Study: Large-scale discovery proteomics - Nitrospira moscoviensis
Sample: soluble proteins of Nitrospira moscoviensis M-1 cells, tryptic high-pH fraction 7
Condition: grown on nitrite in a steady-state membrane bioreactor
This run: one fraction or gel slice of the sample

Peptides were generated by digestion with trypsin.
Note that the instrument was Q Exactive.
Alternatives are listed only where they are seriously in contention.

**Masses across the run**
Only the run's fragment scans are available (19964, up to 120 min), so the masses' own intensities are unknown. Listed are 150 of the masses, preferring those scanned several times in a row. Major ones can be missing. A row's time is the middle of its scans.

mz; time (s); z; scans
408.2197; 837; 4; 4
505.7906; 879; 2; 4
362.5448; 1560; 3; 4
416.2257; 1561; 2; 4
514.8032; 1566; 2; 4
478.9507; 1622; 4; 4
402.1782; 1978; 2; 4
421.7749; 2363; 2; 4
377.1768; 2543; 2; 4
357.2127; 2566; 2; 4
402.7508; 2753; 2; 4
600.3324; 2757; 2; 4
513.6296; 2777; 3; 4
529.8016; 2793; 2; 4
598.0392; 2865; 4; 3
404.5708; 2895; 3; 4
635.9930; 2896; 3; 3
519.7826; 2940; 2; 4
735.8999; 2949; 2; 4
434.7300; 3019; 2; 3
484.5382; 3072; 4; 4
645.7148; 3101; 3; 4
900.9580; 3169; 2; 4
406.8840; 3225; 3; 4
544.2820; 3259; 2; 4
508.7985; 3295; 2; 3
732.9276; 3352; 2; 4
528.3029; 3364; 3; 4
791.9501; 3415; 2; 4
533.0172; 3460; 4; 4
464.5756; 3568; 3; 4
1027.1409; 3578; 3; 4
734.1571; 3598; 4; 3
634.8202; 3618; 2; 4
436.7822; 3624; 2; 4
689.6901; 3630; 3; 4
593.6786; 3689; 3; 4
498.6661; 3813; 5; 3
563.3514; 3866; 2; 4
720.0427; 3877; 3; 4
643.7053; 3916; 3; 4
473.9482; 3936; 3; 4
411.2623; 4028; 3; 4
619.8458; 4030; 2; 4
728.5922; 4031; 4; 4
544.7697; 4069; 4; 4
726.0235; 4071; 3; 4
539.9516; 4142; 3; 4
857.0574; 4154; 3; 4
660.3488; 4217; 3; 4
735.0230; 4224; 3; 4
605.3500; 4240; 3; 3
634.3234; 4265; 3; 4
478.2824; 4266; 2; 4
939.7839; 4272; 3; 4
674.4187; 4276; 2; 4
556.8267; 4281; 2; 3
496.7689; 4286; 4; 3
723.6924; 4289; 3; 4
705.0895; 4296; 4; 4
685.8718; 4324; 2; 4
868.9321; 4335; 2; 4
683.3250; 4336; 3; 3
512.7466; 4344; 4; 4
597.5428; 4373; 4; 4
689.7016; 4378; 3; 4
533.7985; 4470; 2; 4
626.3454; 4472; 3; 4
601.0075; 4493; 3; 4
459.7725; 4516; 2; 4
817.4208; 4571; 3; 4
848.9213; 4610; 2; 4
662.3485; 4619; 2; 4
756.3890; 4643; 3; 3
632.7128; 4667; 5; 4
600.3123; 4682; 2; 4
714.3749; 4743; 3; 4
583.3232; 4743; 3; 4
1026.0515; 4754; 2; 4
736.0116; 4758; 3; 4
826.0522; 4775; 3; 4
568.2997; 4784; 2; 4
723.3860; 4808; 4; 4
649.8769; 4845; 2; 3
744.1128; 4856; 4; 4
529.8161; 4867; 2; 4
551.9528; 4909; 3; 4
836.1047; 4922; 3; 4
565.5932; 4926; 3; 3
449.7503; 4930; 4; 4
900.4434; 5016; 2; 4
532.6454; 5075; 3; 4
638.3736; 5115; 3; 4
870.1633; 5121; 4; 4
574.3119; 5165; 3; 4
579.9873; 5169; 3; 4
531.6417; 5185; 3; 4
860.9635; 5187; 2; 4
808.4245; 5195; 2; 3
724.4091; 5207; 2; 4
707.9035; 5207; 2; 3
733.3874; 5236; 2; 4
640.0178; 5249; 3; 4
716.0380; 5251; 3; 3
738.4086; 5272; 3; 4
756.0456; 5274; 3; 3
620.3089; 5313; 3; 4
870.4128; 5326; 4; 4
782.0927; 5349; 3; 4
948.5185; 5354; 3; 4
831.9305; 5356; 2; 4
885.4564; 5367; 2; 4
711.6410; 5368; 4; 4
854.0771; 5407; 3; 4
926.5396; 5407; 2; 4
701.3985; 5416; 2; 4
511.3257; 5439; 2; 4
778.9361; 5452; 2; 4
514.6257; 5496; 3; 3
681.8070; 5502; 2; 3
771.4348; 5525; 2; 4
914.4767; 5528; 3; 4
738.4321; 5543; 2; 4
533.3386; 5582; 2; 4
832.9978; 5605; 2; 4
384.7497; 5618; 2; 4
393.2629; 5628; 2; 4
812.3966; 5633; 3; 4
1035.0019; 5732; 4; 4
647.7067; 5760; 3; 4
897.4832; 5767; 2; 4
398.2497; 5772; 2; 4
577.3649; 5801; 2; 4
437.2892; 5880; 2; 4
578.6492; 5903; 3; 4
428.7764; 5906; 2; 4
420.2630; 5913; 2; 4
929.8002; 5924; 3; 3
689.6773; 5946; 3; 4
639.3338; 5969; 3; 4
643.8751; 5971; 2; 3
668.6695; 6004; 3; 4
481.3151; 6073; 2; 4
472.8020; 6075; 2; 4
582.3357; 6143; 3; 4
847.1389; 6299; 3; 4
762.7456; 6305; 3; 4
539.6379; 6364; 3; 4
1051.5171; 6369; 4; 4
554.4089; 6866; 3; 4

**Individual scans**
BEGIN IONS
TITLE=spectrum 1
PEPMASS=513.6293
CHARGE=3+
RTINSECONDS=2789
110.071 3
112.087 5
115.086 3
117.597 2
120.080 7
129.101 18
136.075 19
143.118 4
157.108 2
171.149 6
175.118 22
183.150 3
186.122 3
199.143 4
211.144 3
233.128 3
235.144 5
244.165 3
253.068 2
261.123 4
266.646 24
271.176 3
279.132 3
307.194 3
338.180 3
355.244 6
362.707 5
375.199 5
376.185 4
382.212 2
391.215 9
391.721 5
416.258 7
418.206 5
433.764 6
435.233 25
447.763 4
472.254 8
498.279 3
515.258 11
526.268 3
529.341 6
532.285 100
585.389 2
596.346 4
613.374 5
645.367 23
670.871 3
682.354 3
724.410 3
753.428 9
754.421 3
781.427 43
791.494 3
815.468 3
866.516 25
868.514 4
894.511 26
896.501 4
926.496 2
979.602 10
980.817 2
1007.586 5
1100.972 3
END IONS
Hits:
1) VVRPSGQGLLPPYR [firm, 99%]
Labelled peaks: 532.285 (y(4)), 781.427 (b(8)), 894.511 (b(9)), 866.516 (a(9)), 435.233 (y(3)), 266.646 (y(4)^2), 645.367 (y(5)), 175.118 (y(1)), 136.075 (Imm-Y), 515.258 (y(4)-17), 979.602 (a(10)), 391.215 (b(8)^2), 753.428 (a(8)), 355.244 (b(3)), 171.149 (a(2)), 418.206 (y(3)-17), 112.087 (Imm-R-17), 362.707 (b(7)^2), 1007.586 (b(10)), 447.763 (b(9)^2), 261.123 (int. PY), 199.143 (b(2)), 596.346 (b(6)), 815.468 (y(7)), 724.410 (b(7)), 183.150 (int. LP-28), 338.180 (y(2)), 233.128 (int. PY-28), 670.871 (y(12)^2), 211.144 (int. LP), 926.496 (y(8)-17), 157.108 (y(1)-18), 382.212 (b(8)-18^2)

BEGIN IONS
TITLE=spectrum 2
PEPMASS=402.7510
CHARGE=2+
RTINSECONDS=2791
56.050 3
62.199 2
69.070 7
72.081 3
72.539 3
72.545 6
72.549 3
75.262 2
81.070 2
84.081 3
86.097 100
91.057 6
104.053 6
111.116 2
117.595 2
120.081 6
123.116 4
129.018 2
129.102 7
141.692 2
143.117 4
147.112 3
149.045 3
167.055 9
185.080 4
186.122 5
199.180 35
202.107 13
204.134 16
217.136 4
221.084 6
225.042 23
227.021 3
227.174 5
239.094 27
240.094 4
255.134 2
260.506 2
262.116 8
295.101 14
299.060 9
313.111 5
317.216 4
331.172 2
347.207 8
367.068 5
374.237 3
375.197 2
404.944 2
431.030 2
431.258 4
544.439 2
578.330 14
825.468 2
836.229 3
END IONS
Hits:
1) IIFGGIGK [firm, 99%]
Labelled peaks: 86.097 (Imm-L/I), 199.180 (a(2)), 204.134 (y(2)), 578.330 (y(6)), 262.116 (int. FGG), 129.102 (y(1)-18), 120.081 (Imm-F), 186.122 (y(2)-18), 227.174 (b(2)), 431.258 (b(4)), 317.216 (y(3)), 84.081 (Imm-K-17), 147.112 (y(1)), 374.237 (b(3))

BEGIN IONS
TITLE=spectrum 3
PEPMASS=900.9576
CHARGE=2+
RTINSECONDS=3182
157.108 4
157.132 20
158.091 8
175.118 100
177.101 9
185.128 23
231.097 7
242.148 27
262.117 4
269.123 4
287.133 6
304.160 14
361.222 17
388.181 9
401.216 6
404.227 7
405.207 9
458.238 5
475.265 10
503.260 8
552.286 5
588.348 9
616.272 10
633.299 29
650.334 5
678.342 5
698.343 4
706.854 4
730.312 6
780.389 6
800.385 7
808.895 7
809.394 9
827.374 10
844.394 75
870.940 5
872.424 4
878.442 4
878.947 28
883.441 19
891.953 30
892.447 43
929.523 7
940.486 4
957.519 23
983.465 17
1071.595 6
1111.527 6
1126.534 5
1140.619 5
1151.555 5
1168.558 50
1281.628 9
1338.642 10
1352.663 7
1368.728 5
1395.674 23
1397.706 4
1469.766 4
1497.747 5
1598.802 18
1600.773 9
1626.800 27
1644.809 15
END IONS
Hits:
1) LAGFGGLGQRPNPMTER [firm, 99%]
Labelled peaks: 175.118 (y(1)), 844.394 (y(7)), 1168.558 (y(10)-17), 892.447 (p-17^2), 891.953 (p-18^2), 633.299 (y(5)), 1626.800 (b(16)), 242.148 (b(3)), 185.128 (b(2)), 957.519 (b(10)), 1395.674 (y(13)-17), 157.132 (a(2)), 1598.802 (a(16)), 983.465 (y(8)-17), 304.160 (y(2)), 827.374 (y(7)-17), 616.272 (y(5)-17), 475.265 (a(6)), 1338.642 (y(12)-17), 1281.628 (y(11)-17), 405.207 (y(3)), 809.394 (y(15)^2+i), 388.181 (y(3)-17), 158.091 (y(1)-17), 503.260 (b(6)), 800.385 (y(15)-17^2), 808.895 (y(15)^2), 231.097 (int. TE), 929.523 (a(10)), 287.133 (y(2)-17), 1111.527 (y(9)-17), 730.312 (y(6)-17), 780.389 (y(14)^2), 678.342 (y(12)^2), 1497.747 (b(15)), 262.117 (int. GFG), 706.854 (y(13)^2), 698.343 (y(13)-17^2), 157.108 (y(1)-18), 1469.766 (a(15))

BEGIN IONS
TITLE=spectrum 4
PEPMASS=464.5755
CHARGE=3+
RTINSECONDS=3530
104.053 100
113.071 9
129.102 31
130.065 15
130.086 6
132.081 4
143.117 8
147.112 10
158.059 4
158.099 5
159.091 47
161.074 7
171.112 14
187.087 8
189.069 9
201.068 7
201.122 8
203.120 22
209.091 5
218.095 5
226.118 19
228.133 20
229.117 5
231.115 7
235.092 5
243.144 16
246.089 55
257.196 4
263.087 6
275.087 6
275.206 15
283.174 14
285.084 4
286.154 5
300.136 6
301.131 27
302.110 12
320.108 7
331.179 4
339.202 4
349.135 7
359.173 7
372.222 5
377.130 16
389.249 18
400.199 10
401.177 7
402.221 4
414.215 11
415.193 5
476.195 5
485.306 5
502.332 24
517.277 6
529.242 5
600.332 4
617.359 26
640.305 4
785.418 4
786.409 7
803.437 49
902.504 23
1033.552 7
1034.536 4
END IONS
Hits:
1) LGGMMVWDLNKK [firm, 99%]
Labelled peaks: 104.053 (Imm-M), 246.089 (int. GGM), 803.437 (y(6)), 159.091 (Imm-W), 129.102 (y(1)-18), 617.359 (y(5)), 502.332 (y(4)), 902.504 (y(7)), 203.120 (int. MV-28), 228.133 (b(3)), 389.249 (y(3)), 243.144 (int. NK), 377.130 (int. GGMM), 275.206 (y(2)), 171.112 (b(2)), 302.110 (int. WD), 147.112 (y(1)), 189.069 (int. GM), 143.117 (a(2)), 201.122 (int. DL-28), 1033.552 (y(8)), 401.177 (int. VWD), 320.108 (int. GMM), 786.409 (y(6)-17), 231.115 (int. MV), 161.074 (int. GM-28), 359.173 (b(4)), 263.087 (int. MM), 517.277 (y(8)^2), 130.086 (y(1)-17), 415.193 (int. WDL), 372.222 (y(3)-17), 235.092 (int. MM-28), 485.306 (y(4)-17), 229.117 (int. DL), 286.154 (int. VW), 331.179 (a(4)), 402.221 (y(6)^2), 600.332 (y(5)-17), 257.196 (y(2)-18)

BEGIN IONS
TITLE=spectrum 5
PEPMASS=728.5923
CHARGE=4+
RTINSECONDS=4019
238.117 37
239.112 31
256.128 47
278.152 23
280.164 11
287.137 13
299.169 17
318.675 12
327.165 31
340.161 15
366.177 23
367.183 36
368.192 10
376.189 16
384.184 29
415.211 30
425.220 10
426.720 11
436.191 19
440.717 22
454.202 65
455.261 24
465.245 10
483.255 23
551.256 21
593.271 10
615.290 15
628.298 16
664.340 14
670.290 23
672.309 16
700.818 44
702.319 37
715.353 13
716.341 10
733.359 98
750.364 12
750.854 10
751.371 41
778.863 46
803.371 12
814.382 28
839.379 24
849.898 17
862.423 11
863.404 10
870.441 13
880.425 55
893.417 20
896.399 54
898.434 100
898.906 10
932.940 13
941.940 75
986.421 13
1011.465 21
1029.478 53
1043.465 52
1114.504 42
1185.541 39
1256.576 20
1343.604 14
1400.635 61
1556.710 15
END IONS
Hits:
1) THTNPLSFMPSAAGVGSAAAFGHSAEHMK [firm, 99%]
Labelled peaks: 898.434 (b(8)), 733.359 (b(7)-18), 941.940 (y(20)^2), 454.202 (b(4)), 1400.635 (y(14)), 880.425 (b(8)-18), 896.399 (y(8)), 1029.478 (b(9)), 1043.465 (y(9)), 256.128 (int. PSA), 778.863 (y(16)^2), 700.818 (y(14)^2), 1114.504 (y(10)), 751.371 (b(7)), 1185.541 (y(11)), 702.319 (y(6)), 238.117 (int. PSA-18), 367.183 (b(7)-18^2), 239.112 (b(2)), 327.165 (int. PSAA), 415.211 (y(3)), 384.184 (int. PSAAG), 814.382 (y(17)^2), 839.379 (y(7)), 483.255 (int. PSAAGV), 278.152 (y(2)), 440.717 (b(8)-18^2), 1011.465 (b(9)-18), 551.256 (b(5)), 893.417 (y(19)^2), 1256.576 (y(12)), 436.191 (b(4)-18), 849.898 (y(18)^2), 299.169 (int. AAGV), 672.309 (y(13)^2), 376.189 (b(7)^2), 628.298 (y(20)^3), 615.290 (y(5)), 340.161 (b(3)), 1556.710 (y(16)), 664.340 (b(6)), 1343.604 (y(13)), 870.441 (a(8)), 932.940 (y(20)-18^2), 593.271 (y(11)^2)

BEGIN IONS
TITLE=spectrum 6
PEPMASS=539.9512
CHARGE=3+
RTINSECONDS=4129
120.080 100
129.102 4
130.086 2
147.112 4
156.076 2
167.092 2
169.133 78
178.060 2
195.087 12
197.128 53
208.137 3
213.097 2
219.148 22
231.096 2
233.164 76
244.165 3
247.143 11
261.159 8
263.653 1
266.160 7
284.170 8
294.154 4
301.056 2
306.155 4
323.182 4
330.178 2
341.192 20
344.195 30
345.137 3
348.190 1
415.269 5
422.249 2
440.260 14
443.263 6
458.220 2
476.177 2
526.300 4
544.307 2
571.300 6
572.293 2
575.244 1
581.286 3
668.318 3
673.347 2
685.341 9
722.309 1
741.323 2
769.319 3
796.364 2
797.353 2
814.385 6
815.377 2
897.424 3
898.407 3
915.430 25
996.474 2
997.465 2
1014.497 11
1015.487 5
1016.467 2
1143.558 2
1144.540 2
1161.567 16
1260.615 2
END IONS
Hits:
1) FIPVFVTENMVGHK [firm, 99%]
Labelled peaks: 120.080 (Imm-F), 169.133 (int. PV-28), 233.164 (a(2)), 197.128 (int. PV), 344.195 (int. PVF), 915.430 (y(8)), 219.148 (int. VF-28), 341.192 (y(3)), 1161.567 (y(10)), 440.260 (y(4)), 195.087 (int. GH), 247.143 (int. VF), 1014.497 (y(9)), 685.341 (y(6)), 261.159 (b(2)), 284.170 (y(2)), 266.160 (y(2)-18), 443.263 (int. PVFV), 814.385 (y(7)), 571.300 (y(5)), 294.154 (int. VGH), 323.182 (y(3)-18), 129.102 (y(1)-18), 147.112 (y(1)), 898.407 (y(8)-17), 581.286 (y(10)^2), 897.424 (y(8)-18), 345.137 (int. TEN), 668.318 (y(6)-17), 1143.558 (y(10)-18), 458.220 (y(8)^2), 130.086 (y(1)-17), 231.096 (int. TE), 422.249 (y(4)-18), 797.353 (y(7)-17), 1144.540 (y(10)-17), 330.178 (int. FVT-18), 997.465 (y(9)-17), 167.092 (int. GH-28), 673.347 (int. PVFVTE), 544.307 (int. PVFVT), 476.177 (int. TENM), 348.190 (int. FVT)

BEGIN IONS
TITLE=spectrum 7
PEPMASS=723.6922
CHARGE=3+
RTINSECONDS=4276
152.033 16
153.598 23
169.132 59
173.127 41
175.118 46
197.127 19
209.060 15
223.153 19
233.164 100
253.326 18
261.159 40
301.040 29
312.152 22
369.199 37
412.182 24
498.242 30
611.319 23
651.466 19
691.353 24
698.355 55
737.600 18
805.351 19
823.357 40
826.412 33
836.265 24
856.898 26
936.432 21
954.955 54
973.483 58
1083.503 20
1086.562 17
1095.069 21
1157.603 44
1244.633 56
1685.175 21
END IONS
Hits:
1) IFPVDSEHSAIFQSLEGHR [firm, 99%]
Labelled peaks: 233.164 (a(2)), 169.132 (int. PV-28), 973.483 (y(8)), 1244.633 (y(11)), 698.355 (y(6)), 954.955 (y(17)^2), 175.118 (y(1)), 1157.603 (y(10)), 261.159 (b(2)), 369.199 (y(3)), 826.412 (y(7)), 498.242 (y(4)), 856.898 (y(15)^2), 691.353 (y(12)^2), 611.319 (y(5)), 312.152 (int. PVD), 1083.503 (b(10)), 197.127 (int. PV), 1086.562 (y(9))

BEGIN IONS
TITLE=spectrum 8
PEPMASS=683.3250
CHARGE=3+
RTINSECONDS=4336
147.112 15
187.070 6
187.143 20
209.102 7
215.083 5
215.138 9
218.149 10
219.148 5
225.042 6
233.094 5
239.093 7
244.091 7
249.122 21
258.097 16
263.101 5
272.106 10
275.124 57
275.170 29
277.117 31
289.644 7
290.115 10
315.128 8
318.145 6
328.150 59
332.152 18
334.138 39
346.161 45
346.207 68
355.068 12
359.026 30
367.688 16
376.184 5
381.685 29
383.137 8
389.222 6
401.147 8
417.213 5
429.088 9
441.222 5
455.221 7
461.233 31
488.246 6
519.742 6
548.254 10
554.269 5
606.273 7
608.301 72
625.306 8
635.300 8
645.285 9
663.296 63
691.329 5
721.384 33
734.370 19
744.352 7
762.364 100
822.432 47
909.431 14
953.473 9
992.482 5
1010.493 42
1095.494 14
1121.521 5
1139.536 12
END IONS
Hits:
1) HHAPYGVFEGMTIFDAGAK [firm, 99%]
Labelled peaks: 762.364 (b(7)), 608.301 (y(6)), 346.207 (y(4)), 663.296 (b(6)), 328.150 (b(3)-18), 275.124 (b(2)), 822.432 (y(8)), 346.161 (b(3)), 1010.493 (y(10)), 334.138 (int. FEG), 721.384 (y(7)), 461.233 (y(5)), 277.117 (int. FE), 275.170 (y(3)), 381.685 (b(7)^2), 249.122 (int. FE-28), 187.143 (int. TI-28), 734.370 (a(7)), 332.152 (b(6)^2), 147.112 (y(1)), 1095.494 (b(10)), 909.431 (b(8)), 1139.536 (y(11)), 218.149 (y(2)), 290.115 (int. GMT), 548.254 (b(10)^2), 272.106 (int. GMT-18), 953.473 (y(9)), 645.285 (b(6)-18), 215.138 (int. TI), 635.300 (a(6)), 315.128 (int. DAGA), 744.352 (b(7)-18), 209.102 (int. HA), 455.221 (b(8)^2), 244.091 (int. DAG), 606.273 (b(5)), 519.742 (b(9)^2), 187.070 (int. EG), 318.145 (int. PYG), 215.083 (int. MT-18), 1121.521 (y(11)-18), 376.184 (int. VFE), 417.213 (int. PYGV), 992.482 (y(10)-18), 263.101 (int. FD), 233.094 (int. MT)

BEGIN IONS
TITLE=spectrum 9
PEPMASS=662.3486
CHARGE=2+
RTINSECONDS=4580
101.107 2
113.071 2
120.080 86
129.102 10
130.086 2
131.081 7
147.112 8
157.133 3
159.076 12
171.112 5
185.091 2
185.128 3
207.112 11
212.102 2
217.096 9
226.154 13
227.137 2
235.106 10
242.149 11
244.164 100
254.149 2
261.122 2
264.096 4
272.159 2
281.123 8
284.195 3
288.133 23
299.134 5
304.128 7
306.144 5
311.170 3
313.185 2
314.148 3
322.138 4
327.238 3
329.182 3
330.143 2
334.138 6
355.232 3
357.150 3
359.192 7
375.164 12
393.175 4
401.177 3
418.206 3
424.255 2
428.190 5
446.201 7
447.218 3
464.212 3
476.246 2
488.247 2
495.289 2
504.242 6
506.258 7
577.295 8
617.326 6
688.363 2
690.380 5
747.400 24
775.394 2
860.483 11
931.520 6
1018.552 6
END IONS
Hits:
1) ASFSAIGLAFDPK [firm, 99%]
Labelled peaks: 244.164 (y(2)), 120.080 (Imm-F), 747.400 (b(8)), 288.133 (b(3)-18), 226.154 (y(2)-18), 375.164 (b(4)-18), 159.076 (b(2)), 860.483 (y(8)), 207.112 (int. SF-28), 242.149 (int. AIG), 129.102 (y(1)-18), 235.106 (int. SF), 217.096 (int. SF-18), 147.112 (y(1)), 577.295 (b(6)), 131.081 (a(2)), 359.192 (y(3)), 506.258 (y(4)), 304.128 (int. SFS-18), 446.201 (b(5)-18), 334.138 (int. AFD), 1018.552 (y(10)), 931.520 (y(9)), 306.144 (b(3)), 171.112 (int. IG), 690.380 (y(6)), 393.175 (b(4)), 322.138 (int. SFS), 185.128 (int. AI), 329.182 (int. SAIG), 355.232 (int. AIGL), 157.133 (int. AI-28), 284.195 (int. IGL), 464.212 (b(5)), 272.159 (int. SAI), 254.149 (int. SAI-18), 227.137 (y(2)-17), 130.086 (y(1)-17), 488.247 (y(4)-18), 101.107 (Imm-K)

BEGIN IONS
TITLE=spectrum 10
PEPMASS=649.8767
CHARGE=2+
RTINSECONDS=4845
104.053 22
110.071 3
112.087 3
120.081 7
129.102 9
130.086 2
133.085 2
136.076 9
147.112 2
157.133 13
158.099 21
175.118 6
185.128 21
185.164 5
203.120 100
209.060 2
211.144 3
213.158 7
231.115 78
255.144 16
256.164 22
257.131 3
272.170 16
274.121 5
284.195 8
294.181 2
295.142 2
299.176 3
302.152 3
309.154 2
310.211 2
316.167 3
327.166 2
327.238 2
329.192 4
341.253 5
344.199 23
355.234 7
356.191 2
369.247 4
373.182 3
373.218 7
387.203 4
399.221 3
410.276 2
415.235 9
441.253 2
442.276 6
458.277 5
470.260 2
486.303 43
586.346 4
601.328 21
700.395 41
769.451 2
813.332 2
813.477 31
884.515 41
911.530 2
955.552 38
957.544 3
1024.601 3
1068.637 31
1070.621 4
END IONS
Hits:
1) MVLAAIVDITPR [firm, 99%]
Labelled peaks: 203.120 (a(2)), 231.115 (b(2)), 486.303 (y(4)), 884.515 (y(8)), 700.395 (y(6)), 955.552 (y(9)), 1068.637 (y(10)), 813.477 (y(7)), 344.199 (b(3)), 256.164 (int. LAA), 104.053 (Imm-M), 601.328 (y(5)), 185.128 (int. LA), 272.170 (y(2)), 255.144 (y(2)-17), 157.133 (int. LA-28), 415.235 (b(4)), 284.195 (int. VLA), 355.234 (int. VLAA), 373.218 (y(3)), 213.158 (int. VL), 175.118 (y(1)), 185.164 (int. VL-28), 369.247 (int. LAAI), 399.221 (int. AIVD), 112.087 (Imm-R-17), 356.191 (y(3)-17)

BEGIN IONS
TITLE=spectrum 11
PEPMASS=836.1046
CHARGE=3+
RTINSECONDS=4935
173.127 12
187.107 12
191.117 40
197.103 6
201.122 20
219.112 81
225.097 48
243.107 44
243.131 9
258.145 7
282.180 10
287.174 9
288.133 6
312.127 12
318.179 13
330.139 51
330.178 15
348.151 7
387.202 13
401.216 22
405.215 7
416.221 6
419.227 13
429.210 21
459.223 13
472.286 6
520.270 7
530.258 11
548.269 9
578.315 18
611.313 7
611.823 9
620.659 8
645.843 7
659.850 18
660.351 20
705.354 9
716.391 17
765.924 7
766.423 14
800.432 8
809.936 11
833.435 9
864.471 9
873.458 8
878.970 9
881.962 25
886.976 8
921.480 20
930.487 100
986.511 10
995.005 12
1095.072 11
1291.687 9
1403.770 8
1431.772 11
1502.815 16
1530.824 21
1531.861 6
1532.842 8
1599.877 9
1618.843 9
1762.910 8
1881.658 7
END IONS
Hits:
1) FAVSLEPPGGRPQPTGPLYLVSHS [good, 90%]
Labelled peaks: 930.487 (y(18)^2), 219.112 (b(2)), 330.139 (y(3)), 225.097 (y(2)-18), 243.107 (y(2)), 191.117 (a(2)), 881.962 (y(17)^2), 429.210 (y(4)), 660.351 (b(13)-18^2+i), 921.480 (y(18)-18^2), 201.122 (int. SL), 659.850 (b(13)-18^2), 318.179 (b(3)), 387.202 (b(4)-18), 187.107 (int. VS), 173.127 (int. SL-28), 995.005 (y(19)^2), 312.127 (y(3)-18), 1095.072 (y(21)^2), 833.435 (y(16)^2), 243.131 (int. LE), 705.354 (y(6)), 1762.910 (y(17)), 800.432 (y(7)-18), 405.215 (b(4)), 258.145 (int. AVS)

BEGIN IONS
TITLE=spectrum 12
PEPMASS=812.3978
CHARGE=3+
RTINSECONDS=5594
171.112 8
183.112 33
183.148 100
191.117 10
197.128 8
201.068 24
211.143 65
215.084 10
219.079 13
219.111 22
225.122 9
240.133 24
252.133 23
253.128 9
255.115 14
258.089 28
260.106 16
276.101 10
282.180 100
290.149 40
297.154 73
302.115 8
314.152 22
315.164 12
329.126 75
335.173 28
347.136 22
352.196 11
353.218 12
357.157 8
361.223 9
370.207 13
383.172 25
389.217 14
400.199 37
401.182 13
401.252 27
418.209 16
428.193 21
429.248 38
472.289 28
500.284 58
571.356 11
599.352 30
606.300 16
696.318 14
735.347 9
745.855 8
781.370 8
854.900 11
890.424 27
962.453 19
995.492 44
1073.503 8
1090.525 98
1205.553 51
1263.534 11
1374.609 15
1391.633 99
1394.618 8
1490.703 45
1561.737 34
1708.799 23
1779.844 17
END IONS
Hits:
1) AGMSVPIAFAVWDGANIERN[+0.9840]GMK [firm, 98%]
Labelled peaks: 282.180 (int. PIA), 1391.633 (y(12)), 1090.525 (y(10)), 329.126 (b(4)-18), 500.284 (int. PIAFA), 1205.553 (y(11)), 1490.703 (y(13)), 995.492 (y(18)^2), 290.149 (int. AFA), 429.248 (int. PIAF), 1561.737 (y(14)), 599.352 (int. PIAFAV), 335.173 (y(3)), 258.089 (int. GMS-18), 890.424 (y(16)^2), 1708.799 (y(15)), 347.136 (b(4)), 428.193 (b(5)-18), 1779.844 (y(16)), 606.300 (y(5)), 260.106 (b(3)), 1374.609 (y(12)-17), 389.217 (int. AFAV), 696.318 (y(12)^2), 401.182 (int. VWD), 854.900 (y(15)^2), 276.101 (int. GMS), 735.347 (y(6)), 1073.503 (y(10)-17), 781.370 (y(14)^2), 745.855 (y(13)^2)

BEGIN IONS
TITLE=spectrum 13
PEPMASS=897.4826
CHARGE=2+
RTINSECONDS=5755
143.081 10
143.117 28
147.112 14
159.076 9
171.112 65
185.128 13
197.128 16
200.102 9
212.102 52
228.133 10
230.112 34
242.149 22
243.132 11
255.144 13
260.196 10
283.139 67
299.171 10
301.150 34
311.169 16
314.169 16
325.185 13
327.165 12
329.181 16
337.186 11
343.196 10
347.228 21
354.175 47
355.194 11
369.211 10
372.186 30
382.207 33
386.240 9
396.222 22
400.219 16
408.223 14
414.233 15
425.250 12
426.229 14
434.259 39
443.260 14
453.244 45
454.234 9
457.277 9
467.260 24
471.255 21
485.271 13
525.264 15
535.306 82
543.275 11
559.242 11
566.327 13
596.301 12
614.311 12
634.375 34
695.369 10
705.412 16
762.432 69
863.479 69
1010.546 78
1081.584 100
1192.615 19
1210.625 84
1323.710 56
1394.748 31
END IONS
Hits:
1) VAAGTALEAFTGAVTSSLK [firm, 99%]
Labelled peaks: 1081.584 (y(11)), 1210.625 (y(12)), 535.306 (y(5)), 1010.546 (y(10)), 762.432 (y(8)), 863.479 (y(9)), 171.112 (b(2)), 1323.710 (y(13)), 212.102 (int. AGT-18), 453.244 (b(6)-18), 434.259 (y(4)), 301.150 (int. AAGT), 634.375 (y(6)), 230.112 (int. AGT), 382.207 (b(5)-18), 1394.748 (y(14)), 143.117 (a(2)), 242.149 (b(3)), 471.255 (b(6)), 347.228 (y(3)), 1192.615 (y(12)-18), 705.412 (y(7)), 314.169 (int. ALE), 329.181 (int. TGAV), 400.219 (b(5)), 147.112 (y(1)), 443.260 (a(6)), 185.128 (int. AL), 566.327 (b(7)-18), 243.132 (int. LE), 299.171 (b(4)), 695.369 (b(8)-18), 143.081 (int. AA), 260.196 (y(2)), 343.196 (int. GTAL), 228.133 (int. GAV), 159.076 (int. GT), 200.102 (int. AAG)

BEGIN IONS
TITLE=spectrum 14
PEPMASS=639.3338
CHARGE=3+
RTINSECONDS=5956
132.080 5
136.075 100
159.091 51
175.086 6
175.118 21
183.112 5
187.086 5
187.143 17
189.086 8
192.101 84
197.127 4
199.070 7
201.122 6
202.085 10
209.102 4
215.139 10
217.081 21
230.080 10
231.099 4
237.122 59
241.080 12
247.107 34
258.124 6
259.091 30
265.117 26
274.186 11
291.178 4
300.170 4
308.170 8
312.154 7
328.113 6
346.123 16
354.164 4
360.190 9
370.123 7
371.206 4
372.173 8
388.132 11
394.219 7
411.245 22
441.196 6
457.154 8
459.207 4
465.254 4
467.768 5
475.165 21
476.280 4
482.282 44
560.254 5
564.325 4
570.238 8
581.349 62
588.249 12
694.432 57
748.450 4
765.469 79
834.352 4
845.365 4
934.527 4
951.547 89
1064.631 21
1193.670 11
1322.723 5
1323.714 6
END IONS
Hits:
1) YTLSEEEIWAIVAHVR [firm, 99%]
Labelled peaks: 136.075 (Imm-Y), 951.547 (y(8)), 765.469 (y(7)), 581.349 (y(5)), 237.122 (a(2)), 694.432 (y(6)), 159.091 (Imm-W), 482.282 (y(4)), 247.107 (b(2)-18), 259.091 (int. EE), 265.117 (b(2)), 411.245 (y(3)), 175.118 (y(1)), 217.081 (int. SE), 475.165 (int. SEEE), 1064.631 (y(9)), 187.143 (int. TL-28), 346.123 (int. SEE), 241.080 (int. EE-18), 388.132 (int. EEE), 274.186 (y(2)), 1193.670 (y(10)), 215.139 (int. TL), 360.190 (b(3)-18), 372.173 (int. EEI), 189.086 (int. SE-28), 308.170 (int. VAH), 199.070 (int. SE-18), 394.219 (y(3)-17), 370.123 (int. EEE-18), 201.122 (int. LS), 258.124 (int. WA), 328.113 (int. SEE-18), 467.768 (y(8)-17^2), 1322.723 (y(11)), 183.112 (int. LS-18), 197.127 (int. TL-18), 231.099 (int. EE-28), 209.102 (int. AH), 371.206 (int. IWA), 465.254 (y(4)-17), 934.527 (y(8)-17), 300.170 (int. IW), 459.207 (int. LSEE), 354.164 (int. EEI-18), 291.178 (y(5)^2), 476.280 (y(8)^2), 564.325 (y(5)-17), 834.352 (b(7)-18)

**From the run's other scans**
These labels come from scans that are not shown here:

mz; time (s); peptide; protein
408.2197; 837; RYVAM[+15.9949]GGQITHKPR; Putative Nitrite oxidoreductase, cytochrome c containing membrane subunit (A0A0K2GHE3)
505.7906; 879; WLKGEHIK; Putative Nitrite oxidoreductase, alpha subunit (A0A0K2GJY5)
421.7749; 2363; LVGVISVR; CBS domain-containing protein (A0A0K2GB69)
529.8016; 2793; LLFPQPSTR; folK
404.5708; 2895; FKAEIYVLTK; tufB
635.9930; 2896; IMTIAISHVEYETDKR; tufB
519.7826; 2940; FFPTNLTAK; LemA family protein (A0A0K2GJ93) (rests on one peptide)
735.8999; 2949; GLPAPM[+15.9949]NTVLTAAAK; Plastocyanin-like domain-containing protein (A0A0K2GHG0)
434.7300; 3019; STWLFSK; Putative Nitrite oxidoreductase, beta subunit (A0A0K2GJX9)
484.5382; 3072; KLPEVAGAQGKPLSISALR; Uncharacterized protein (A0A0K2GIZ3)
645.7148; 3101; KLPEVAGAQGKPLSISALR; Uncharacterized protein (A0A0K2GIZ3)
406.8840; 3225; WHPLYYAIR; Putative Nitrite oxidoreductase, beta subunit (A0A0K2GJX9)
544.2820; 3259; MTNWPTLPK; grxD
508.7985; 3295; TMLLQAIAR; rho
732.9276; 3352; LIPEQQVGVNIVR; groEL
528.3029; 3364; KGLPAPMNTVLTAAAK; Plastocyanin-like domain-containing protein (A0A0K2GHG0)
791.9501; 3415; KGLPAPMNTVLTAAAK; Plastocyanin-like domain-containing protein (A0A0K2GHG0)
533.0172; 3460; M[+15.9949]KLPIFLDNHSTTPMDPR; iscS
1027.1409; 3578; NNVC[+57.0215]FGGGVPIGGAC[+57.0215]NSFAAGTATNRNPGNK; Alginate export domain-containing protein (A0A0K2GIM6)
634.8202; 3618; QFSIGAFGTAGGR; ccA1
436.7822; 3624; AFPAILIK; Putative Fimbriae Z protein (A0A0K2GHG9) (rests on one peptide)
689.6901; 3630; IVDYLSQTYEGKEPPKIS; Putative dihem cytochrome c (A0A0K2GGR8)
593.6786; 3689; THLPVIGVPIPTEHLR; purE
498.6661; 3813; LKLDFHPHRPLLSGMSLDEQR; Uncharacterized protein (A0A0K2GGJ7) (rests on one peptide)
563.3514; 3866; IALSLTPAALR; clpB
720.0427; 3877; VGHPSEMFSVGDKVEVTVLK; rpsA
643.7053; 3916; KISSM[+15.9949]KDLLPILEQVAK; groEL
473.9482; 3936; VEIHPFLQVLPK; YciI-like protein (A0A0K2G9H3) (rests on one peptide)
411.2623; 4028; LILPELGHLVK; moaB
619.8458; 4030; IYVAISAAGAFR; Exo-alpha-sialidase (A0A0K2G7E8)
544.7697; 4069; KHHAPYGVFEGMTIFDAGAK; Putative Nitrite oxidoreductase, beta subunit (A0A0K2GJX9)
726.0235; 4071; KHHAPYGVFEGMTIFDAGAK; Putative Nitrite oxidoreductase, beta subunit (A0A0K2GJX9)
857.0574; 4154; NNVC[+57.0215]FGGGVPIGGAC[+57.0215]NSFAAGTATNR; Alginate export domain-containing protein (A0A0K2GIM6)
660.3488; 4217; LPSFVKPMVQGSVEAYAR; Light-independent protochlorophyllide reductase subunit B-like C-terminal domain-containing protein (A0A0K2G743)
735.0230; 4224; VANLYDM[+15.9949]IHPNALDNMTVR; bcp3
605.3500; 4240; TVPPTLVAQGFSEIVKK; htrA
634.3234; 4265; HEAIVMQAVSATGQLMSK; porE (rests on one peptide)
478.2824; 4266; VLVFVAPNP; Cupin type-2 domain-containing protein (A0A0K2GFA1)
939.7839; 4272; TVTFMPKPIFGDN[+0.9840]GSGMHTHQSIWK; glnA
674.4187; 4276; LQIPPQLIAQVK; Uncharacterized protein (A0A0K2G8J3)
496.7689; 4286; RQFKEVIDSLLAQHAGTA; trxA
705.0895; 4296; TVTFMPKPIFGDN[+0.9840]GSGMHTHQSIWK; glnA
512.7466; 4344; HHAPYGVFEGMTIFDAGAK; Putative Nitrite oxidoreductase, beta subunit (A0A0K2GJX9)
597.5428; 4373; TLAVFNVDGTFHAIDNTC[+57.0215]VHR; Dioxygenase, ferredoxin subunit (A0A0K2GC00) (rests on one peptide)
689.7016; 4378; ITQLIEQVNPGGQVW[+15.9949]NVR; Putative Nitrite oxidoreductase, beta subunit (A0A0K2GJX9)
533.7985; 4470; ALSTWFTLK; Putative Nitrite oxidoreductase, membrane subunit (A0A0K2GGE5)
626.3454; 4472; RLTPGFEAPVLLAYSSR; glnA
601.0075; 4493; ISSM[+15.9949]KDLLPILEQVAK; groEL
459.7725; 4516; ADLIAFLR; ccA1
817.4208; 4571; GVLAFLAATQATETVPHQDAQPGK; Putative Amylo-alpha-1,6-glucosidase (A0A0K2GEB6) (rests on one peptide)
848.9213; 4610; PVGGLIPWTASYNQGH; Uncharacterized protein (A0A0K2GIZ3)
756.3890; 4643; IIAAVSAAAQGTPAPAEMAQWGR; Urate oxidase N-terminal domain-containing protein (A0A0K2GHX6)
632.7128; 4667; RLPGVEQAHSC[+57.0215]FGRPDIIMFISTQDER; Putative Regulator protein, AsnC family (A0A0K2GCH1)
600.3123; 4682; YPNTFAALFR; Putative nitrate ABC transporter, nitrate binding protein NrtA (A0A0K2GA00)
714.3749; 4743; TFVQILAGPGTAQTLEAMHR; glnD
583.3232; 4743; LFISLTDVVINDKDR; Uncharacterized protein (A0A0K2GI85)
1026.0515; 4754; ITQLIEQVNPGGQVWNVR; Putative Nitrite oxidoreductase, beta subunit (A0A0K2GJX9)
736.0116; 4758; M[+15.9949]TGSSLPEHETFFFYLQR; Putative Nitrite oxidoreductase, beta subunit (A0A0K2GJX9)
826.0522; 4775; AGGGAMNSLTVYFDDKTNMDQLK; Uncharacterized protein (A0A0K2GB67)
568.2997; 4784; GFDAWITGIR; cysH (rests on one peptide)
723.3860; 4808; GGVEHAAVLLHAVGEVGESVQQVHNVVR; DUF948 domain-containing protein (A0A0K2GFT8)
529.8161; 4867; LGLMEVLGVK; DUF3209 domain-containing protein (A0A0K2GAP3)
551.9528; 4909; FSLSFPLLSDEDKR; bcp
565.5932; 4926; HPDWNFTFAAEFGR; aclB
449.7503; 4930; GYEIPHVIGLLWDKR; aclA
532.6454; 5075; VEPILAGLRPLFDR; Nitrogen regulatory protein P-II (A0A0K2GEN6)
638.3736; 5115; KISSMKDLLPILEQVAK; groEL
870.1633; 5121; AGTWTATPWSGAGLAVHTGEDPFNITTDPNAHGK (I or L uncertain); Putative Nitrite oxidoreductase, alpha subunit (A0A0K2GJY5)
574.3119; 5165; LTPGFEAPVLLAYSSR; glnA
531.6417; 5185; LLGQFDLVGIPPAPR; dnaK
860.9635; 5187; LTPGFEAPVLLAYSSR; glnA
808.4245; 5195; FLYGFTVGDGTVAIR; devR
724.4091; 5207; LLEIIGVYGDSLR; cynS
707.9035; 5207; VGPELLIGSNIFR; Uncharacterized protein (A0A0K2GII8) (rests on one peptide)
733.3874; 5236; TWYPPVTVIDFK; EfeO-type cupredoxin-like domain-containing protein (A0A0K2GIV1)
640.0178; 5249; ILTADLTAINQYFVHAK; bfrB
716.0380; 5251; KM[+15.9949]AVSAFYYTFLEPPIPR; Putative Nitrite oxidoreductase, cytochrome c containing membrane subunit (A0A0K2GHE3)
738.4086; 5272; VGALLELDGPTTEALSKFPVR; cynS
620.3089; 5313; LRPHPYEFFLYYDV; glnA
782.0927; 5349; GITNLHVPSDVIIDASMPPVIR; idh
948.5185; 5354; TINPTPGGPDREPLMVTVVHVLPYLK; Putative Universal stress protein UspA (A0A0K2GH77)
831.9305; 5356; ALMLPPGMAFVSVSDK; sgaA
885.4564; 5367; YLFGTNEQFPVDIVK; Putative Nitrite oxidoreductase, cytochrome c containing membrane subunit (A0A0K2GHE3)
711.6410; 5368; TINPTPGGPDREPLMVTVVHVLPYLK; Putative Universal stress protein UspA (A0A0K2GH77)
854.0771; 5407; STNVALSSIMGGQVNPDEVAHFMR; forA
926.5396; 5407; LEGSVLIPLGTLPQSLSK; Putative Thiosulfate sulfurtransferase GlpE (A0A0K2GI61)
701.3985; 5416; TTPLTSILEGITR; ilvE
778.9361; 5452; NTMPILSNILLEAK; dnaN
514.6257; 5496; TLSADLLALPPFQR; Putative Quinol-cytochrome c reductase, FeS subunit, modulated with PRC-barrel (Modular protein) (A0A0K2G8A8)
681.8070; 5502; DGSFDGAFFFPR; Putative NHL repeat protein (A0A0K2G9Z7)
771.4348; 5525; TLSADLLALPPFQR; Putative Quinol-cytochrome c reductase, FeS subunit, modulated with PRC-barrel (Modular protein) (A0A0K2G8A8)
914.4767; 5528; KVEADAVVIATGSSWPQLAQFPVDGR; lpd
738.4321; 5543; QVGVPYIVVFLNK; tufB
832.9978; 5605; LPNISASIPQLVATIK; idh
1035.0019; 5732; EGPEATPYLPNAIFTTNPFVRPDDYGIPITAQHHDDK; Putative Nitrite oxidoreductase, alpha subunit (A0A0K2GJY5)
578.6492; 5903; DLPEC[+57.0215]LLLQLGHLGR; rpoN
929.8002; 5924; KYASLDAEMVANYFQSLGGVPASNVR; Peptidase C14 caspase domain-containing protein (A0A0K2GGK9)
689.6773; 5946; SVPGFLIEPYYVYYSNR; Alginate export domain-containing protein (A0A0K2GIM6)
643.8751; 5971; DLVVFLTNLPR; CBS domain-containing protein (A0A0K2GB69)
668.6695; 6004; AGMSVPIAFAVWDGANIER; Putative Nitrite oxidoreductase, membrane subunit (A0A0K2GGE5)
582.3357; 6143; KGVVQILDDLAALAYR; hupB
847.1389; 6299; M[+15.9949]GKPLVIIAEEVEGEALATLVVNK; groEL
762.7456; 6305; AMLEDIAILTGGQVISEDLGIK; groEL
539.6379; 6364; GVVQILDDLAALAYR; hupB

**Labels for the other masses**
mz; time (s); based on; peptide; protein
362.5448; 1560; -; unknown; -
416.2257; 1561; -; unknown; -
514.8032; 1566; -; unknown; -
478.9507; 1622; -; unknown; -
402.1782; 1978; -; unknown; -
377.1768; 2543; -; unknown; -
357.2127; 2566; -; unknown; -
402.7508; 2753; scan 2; IIFGGIGK; Putative dihem cytochrome c (A0A0K2GGR8)
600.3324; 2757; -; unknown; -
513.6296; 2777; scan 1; VVRPSGQGLLPPYR; Lipoprotein LPP20-like domain-containing protein (A0A0K2GFE9)
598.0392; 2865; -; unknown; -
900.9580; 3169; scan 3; LAGFGGLGQRPNPMTER; Uncharacterized protein (A0A0K2GB67)
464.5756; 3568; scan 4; LGGMMVWDLNKK; Putative Nitrite oxidoreductase, alpha subunit (A0A0K2GJY5)
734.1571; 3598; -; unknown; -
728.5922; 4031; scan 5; THTNPLSFMPSAAGVGSAAAFGHSAEHMK; forD
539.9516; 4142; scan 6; FIPVFVTENMVGHK; rpsS
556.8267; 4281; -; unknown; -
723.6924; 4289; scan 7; IFPVDSEHSAIFQSLEGHR; dxr
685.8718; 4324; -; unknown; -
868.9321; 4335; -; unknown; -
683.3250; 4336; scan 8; HHAPYGVFEGMTIFDAGAK; Putative Nitrite oxidoreductase, beta subunit (A0A0K2GJX9)
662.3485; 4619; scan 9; ASFSAIGLAFDPK; Plastocyanin-like domain-containing protein (A0A0K2GHG0)
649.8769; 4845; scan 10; MVLAAIVDITPR; histidine kinase (A0A0K2G6N9)
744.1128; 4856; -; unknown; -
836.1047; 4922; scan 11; FAVSLEPPGGRPQPTGPLYLVSHS; Regulator of SigK (A0A0K2GD38)
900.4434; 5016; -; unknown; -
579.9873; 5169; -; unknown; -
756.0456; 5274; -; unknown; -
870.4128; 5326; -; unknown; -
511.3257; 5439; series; likely a PEG-type polymer or detergent, in a series 44.026 Da apart in neutral mass; -
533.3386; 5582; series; likely a PEG-type polymer or detergent, in a series 44.026 Da apart in neutral mass; -
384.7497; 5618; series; likely a PEG-type polymer or detergent, in a series 44.026 Da apart in neutral mass; -
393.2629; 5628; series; likely a PEG-type polymer or detergent, in a series 44.026 Da apart in neutral mass; -
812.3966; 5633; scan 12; AGMSVPIAFAVWDGANIERN[+0.9840]GMK; Putative Nitrite oxidoreductase, membrane subunit (A0A0K2GGE5)
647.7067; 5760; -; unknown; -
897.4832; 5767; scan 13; VAAGTALEAFTGAVTSSLK; hupB
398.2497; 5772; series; likely a PEG-type polymer or detergent, in a series 44.026 Da apart in neutral mass; -
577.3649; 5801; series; likely a PEG-type polymer or detergent, in a series 44.026 Da apart in neutral mass; -
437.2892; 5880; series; likely a PEG-type polymer or detergent, in a series 44.026 Da apart in neutral mass; -
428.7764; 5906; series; likely a PEG-type polymer or detergent, in a series 44.026 Da apart in neutral mass; -
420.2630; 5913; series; likely a PEG-type polymer or detergent, in a series 44.026 Da apart in neutral mass; -
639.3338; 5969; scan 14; YTLSEEEIWAIVAHVR; Putative dihem cytochrome c (A0A0K2G990)
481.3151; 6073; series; likely a PEG-type polymer or detergent, in a series 44.026 Da apart in neutral mass; -
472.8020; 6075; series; likely a PEG-type polymer or detergent, in a series 44.026 Da apart in neutral mass; -
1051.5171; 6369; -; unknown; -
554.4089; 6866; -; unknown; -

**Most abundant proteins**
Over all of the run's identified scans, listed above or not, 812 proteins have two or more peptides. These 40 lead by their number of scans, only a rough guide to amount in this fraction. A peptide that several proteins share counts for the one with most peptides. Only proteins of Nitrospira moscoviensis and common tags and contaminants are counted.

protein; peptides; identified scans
Putative Nitrite oxidoreductase, alpha subunit (NITMOv2_4538, A0A0K2GJY5); 77; 333
Chaperonin GroEL (groEL, A0A0K2G9S5); 62; 297
Plastocyanin-like domain-containing protein (NITMOv2_3660, A0A0K2GHG0); 56; 161
Putative Nitrite oxidoreductase, beta subunit (NITMOv2_4533, A0A0K2GJX9); 33; 145
Glutamine synthetase (glnA, A0A0K2G9R8); 31; 106
Isocitrate dehydrogenase [NADP] (idh, A0A0K2G8E9); 32; 91
Alginate export domain-containing protein (NITMOv2_4425, A0A0K2GIM6); 22; 80
Putative Nitrite oxidoreductase, cytochrome c containing membrane subunit (NITMOv2_3640, A0A0K2GHE3); 27; 79
Elongation factor Tu (tufB, A0A0K2G9S8); 20; 77
Uncharacterized protein (NITMOv2_4475, A0A0K2GIZ3); 14; 73
Uncharacterized protein (NITMOv2_1768, A0A0K2GB67); 15; 61
Peroxiredoxin (bcp3, A0A0K2GCR5); 17; 54
Chaperone protein DnaK (dnaK, A0A0K2GDF1); 23; 53
Cyanate hydratase (cynS, A0A0K2GAS4); 12; 53
DNA-directed RNA polymerase subunit beta' (rpoC, A0A0K2G9J9); 21; 47
Putative Nitrite oxidoreductase, membrane subunit (NITMOv2_3624, A0A0K2GGE5); 12; 47
ATP synthase subunit beta (atpD, A0A0K2G7Z8); 12; 45
Pyruvate, phosphate dikinase (ppdK, A0A0K2GF53); 15; 42
Co-chaperonin GroES (groS, A0A0K2GAU8); 7; 42
Aconitate hydratase A (acnA, A0A0K2G845); 15; 40
ATP citrate lyase, alpha subunit (aclA, A0A0K2G940); 16; 37
Peroxiredoxin (bcp2, A0A0K2GIB3); 12; 36
Uncharacterized protein (NITMOv2_4476, A0A0K2GIT2); 8; 34
Putative RNA-binding protein RbpA (rbpA, A0A0K2GGK5); 6; 34
DNA-directed RNA polymerase subunit beta (rpoB, A0A0K2GAJ6); 18; 33
Elongation factor G (fusA, A0A0K2G9I2); 14; 29
Rhamnogalacturonan lyase domain-containing protein (NITMOv2_3655, A0A0K2GHF5); 13; 27
HU, DNA-binding transcriptional regulator, beta subunit (hupB, A0A0K2G735); 12; 27
Putative dihem cytochrome c (NITMOv2_3642, A0A0K2GGR8); 9; 27
Viral histone-like protein (hupB, A0A0K2GIF8); 9; 27
Cysteine desulfurase IscS (iscS, A0A0K2GIC1); 7; 27
Putative NHL repeat protein (NITMOv2_1342, A0A0K2G9Z7); 11; 26
histidine kinase (NITMOv2_0173, A0A0K2G6N9); 13; 25
RND efflux system, membrane fusion protein (NITMOv2_0024, A0A0K2G6A9); 12; 25
DNA-directed RNA polymerase subunit alpha (rpoA, A0A0K2G9L2); 11; 25
2-oxoglutarate:ferredoxin oxidoreductase delta subunit (forD, A0A0K2G932); 4; 25
Negative regulator of genetic competence ClpC/MecB (clpC, A0A0K2GD33); 12; 23
Light-independent protochlorophyllide reductase subunit B-like C-terminal domain-containing protein (NITMOv2_0340, A0A0K2G743); 9; 22
DUF3209 domain-containing protein (NITMOv2_1591, A0A0K2GAP3); 7; 22
Pyruvate:ferredoxin oxidoreductase gamma subunit (porC, A0A0K2G9G6); 6; 22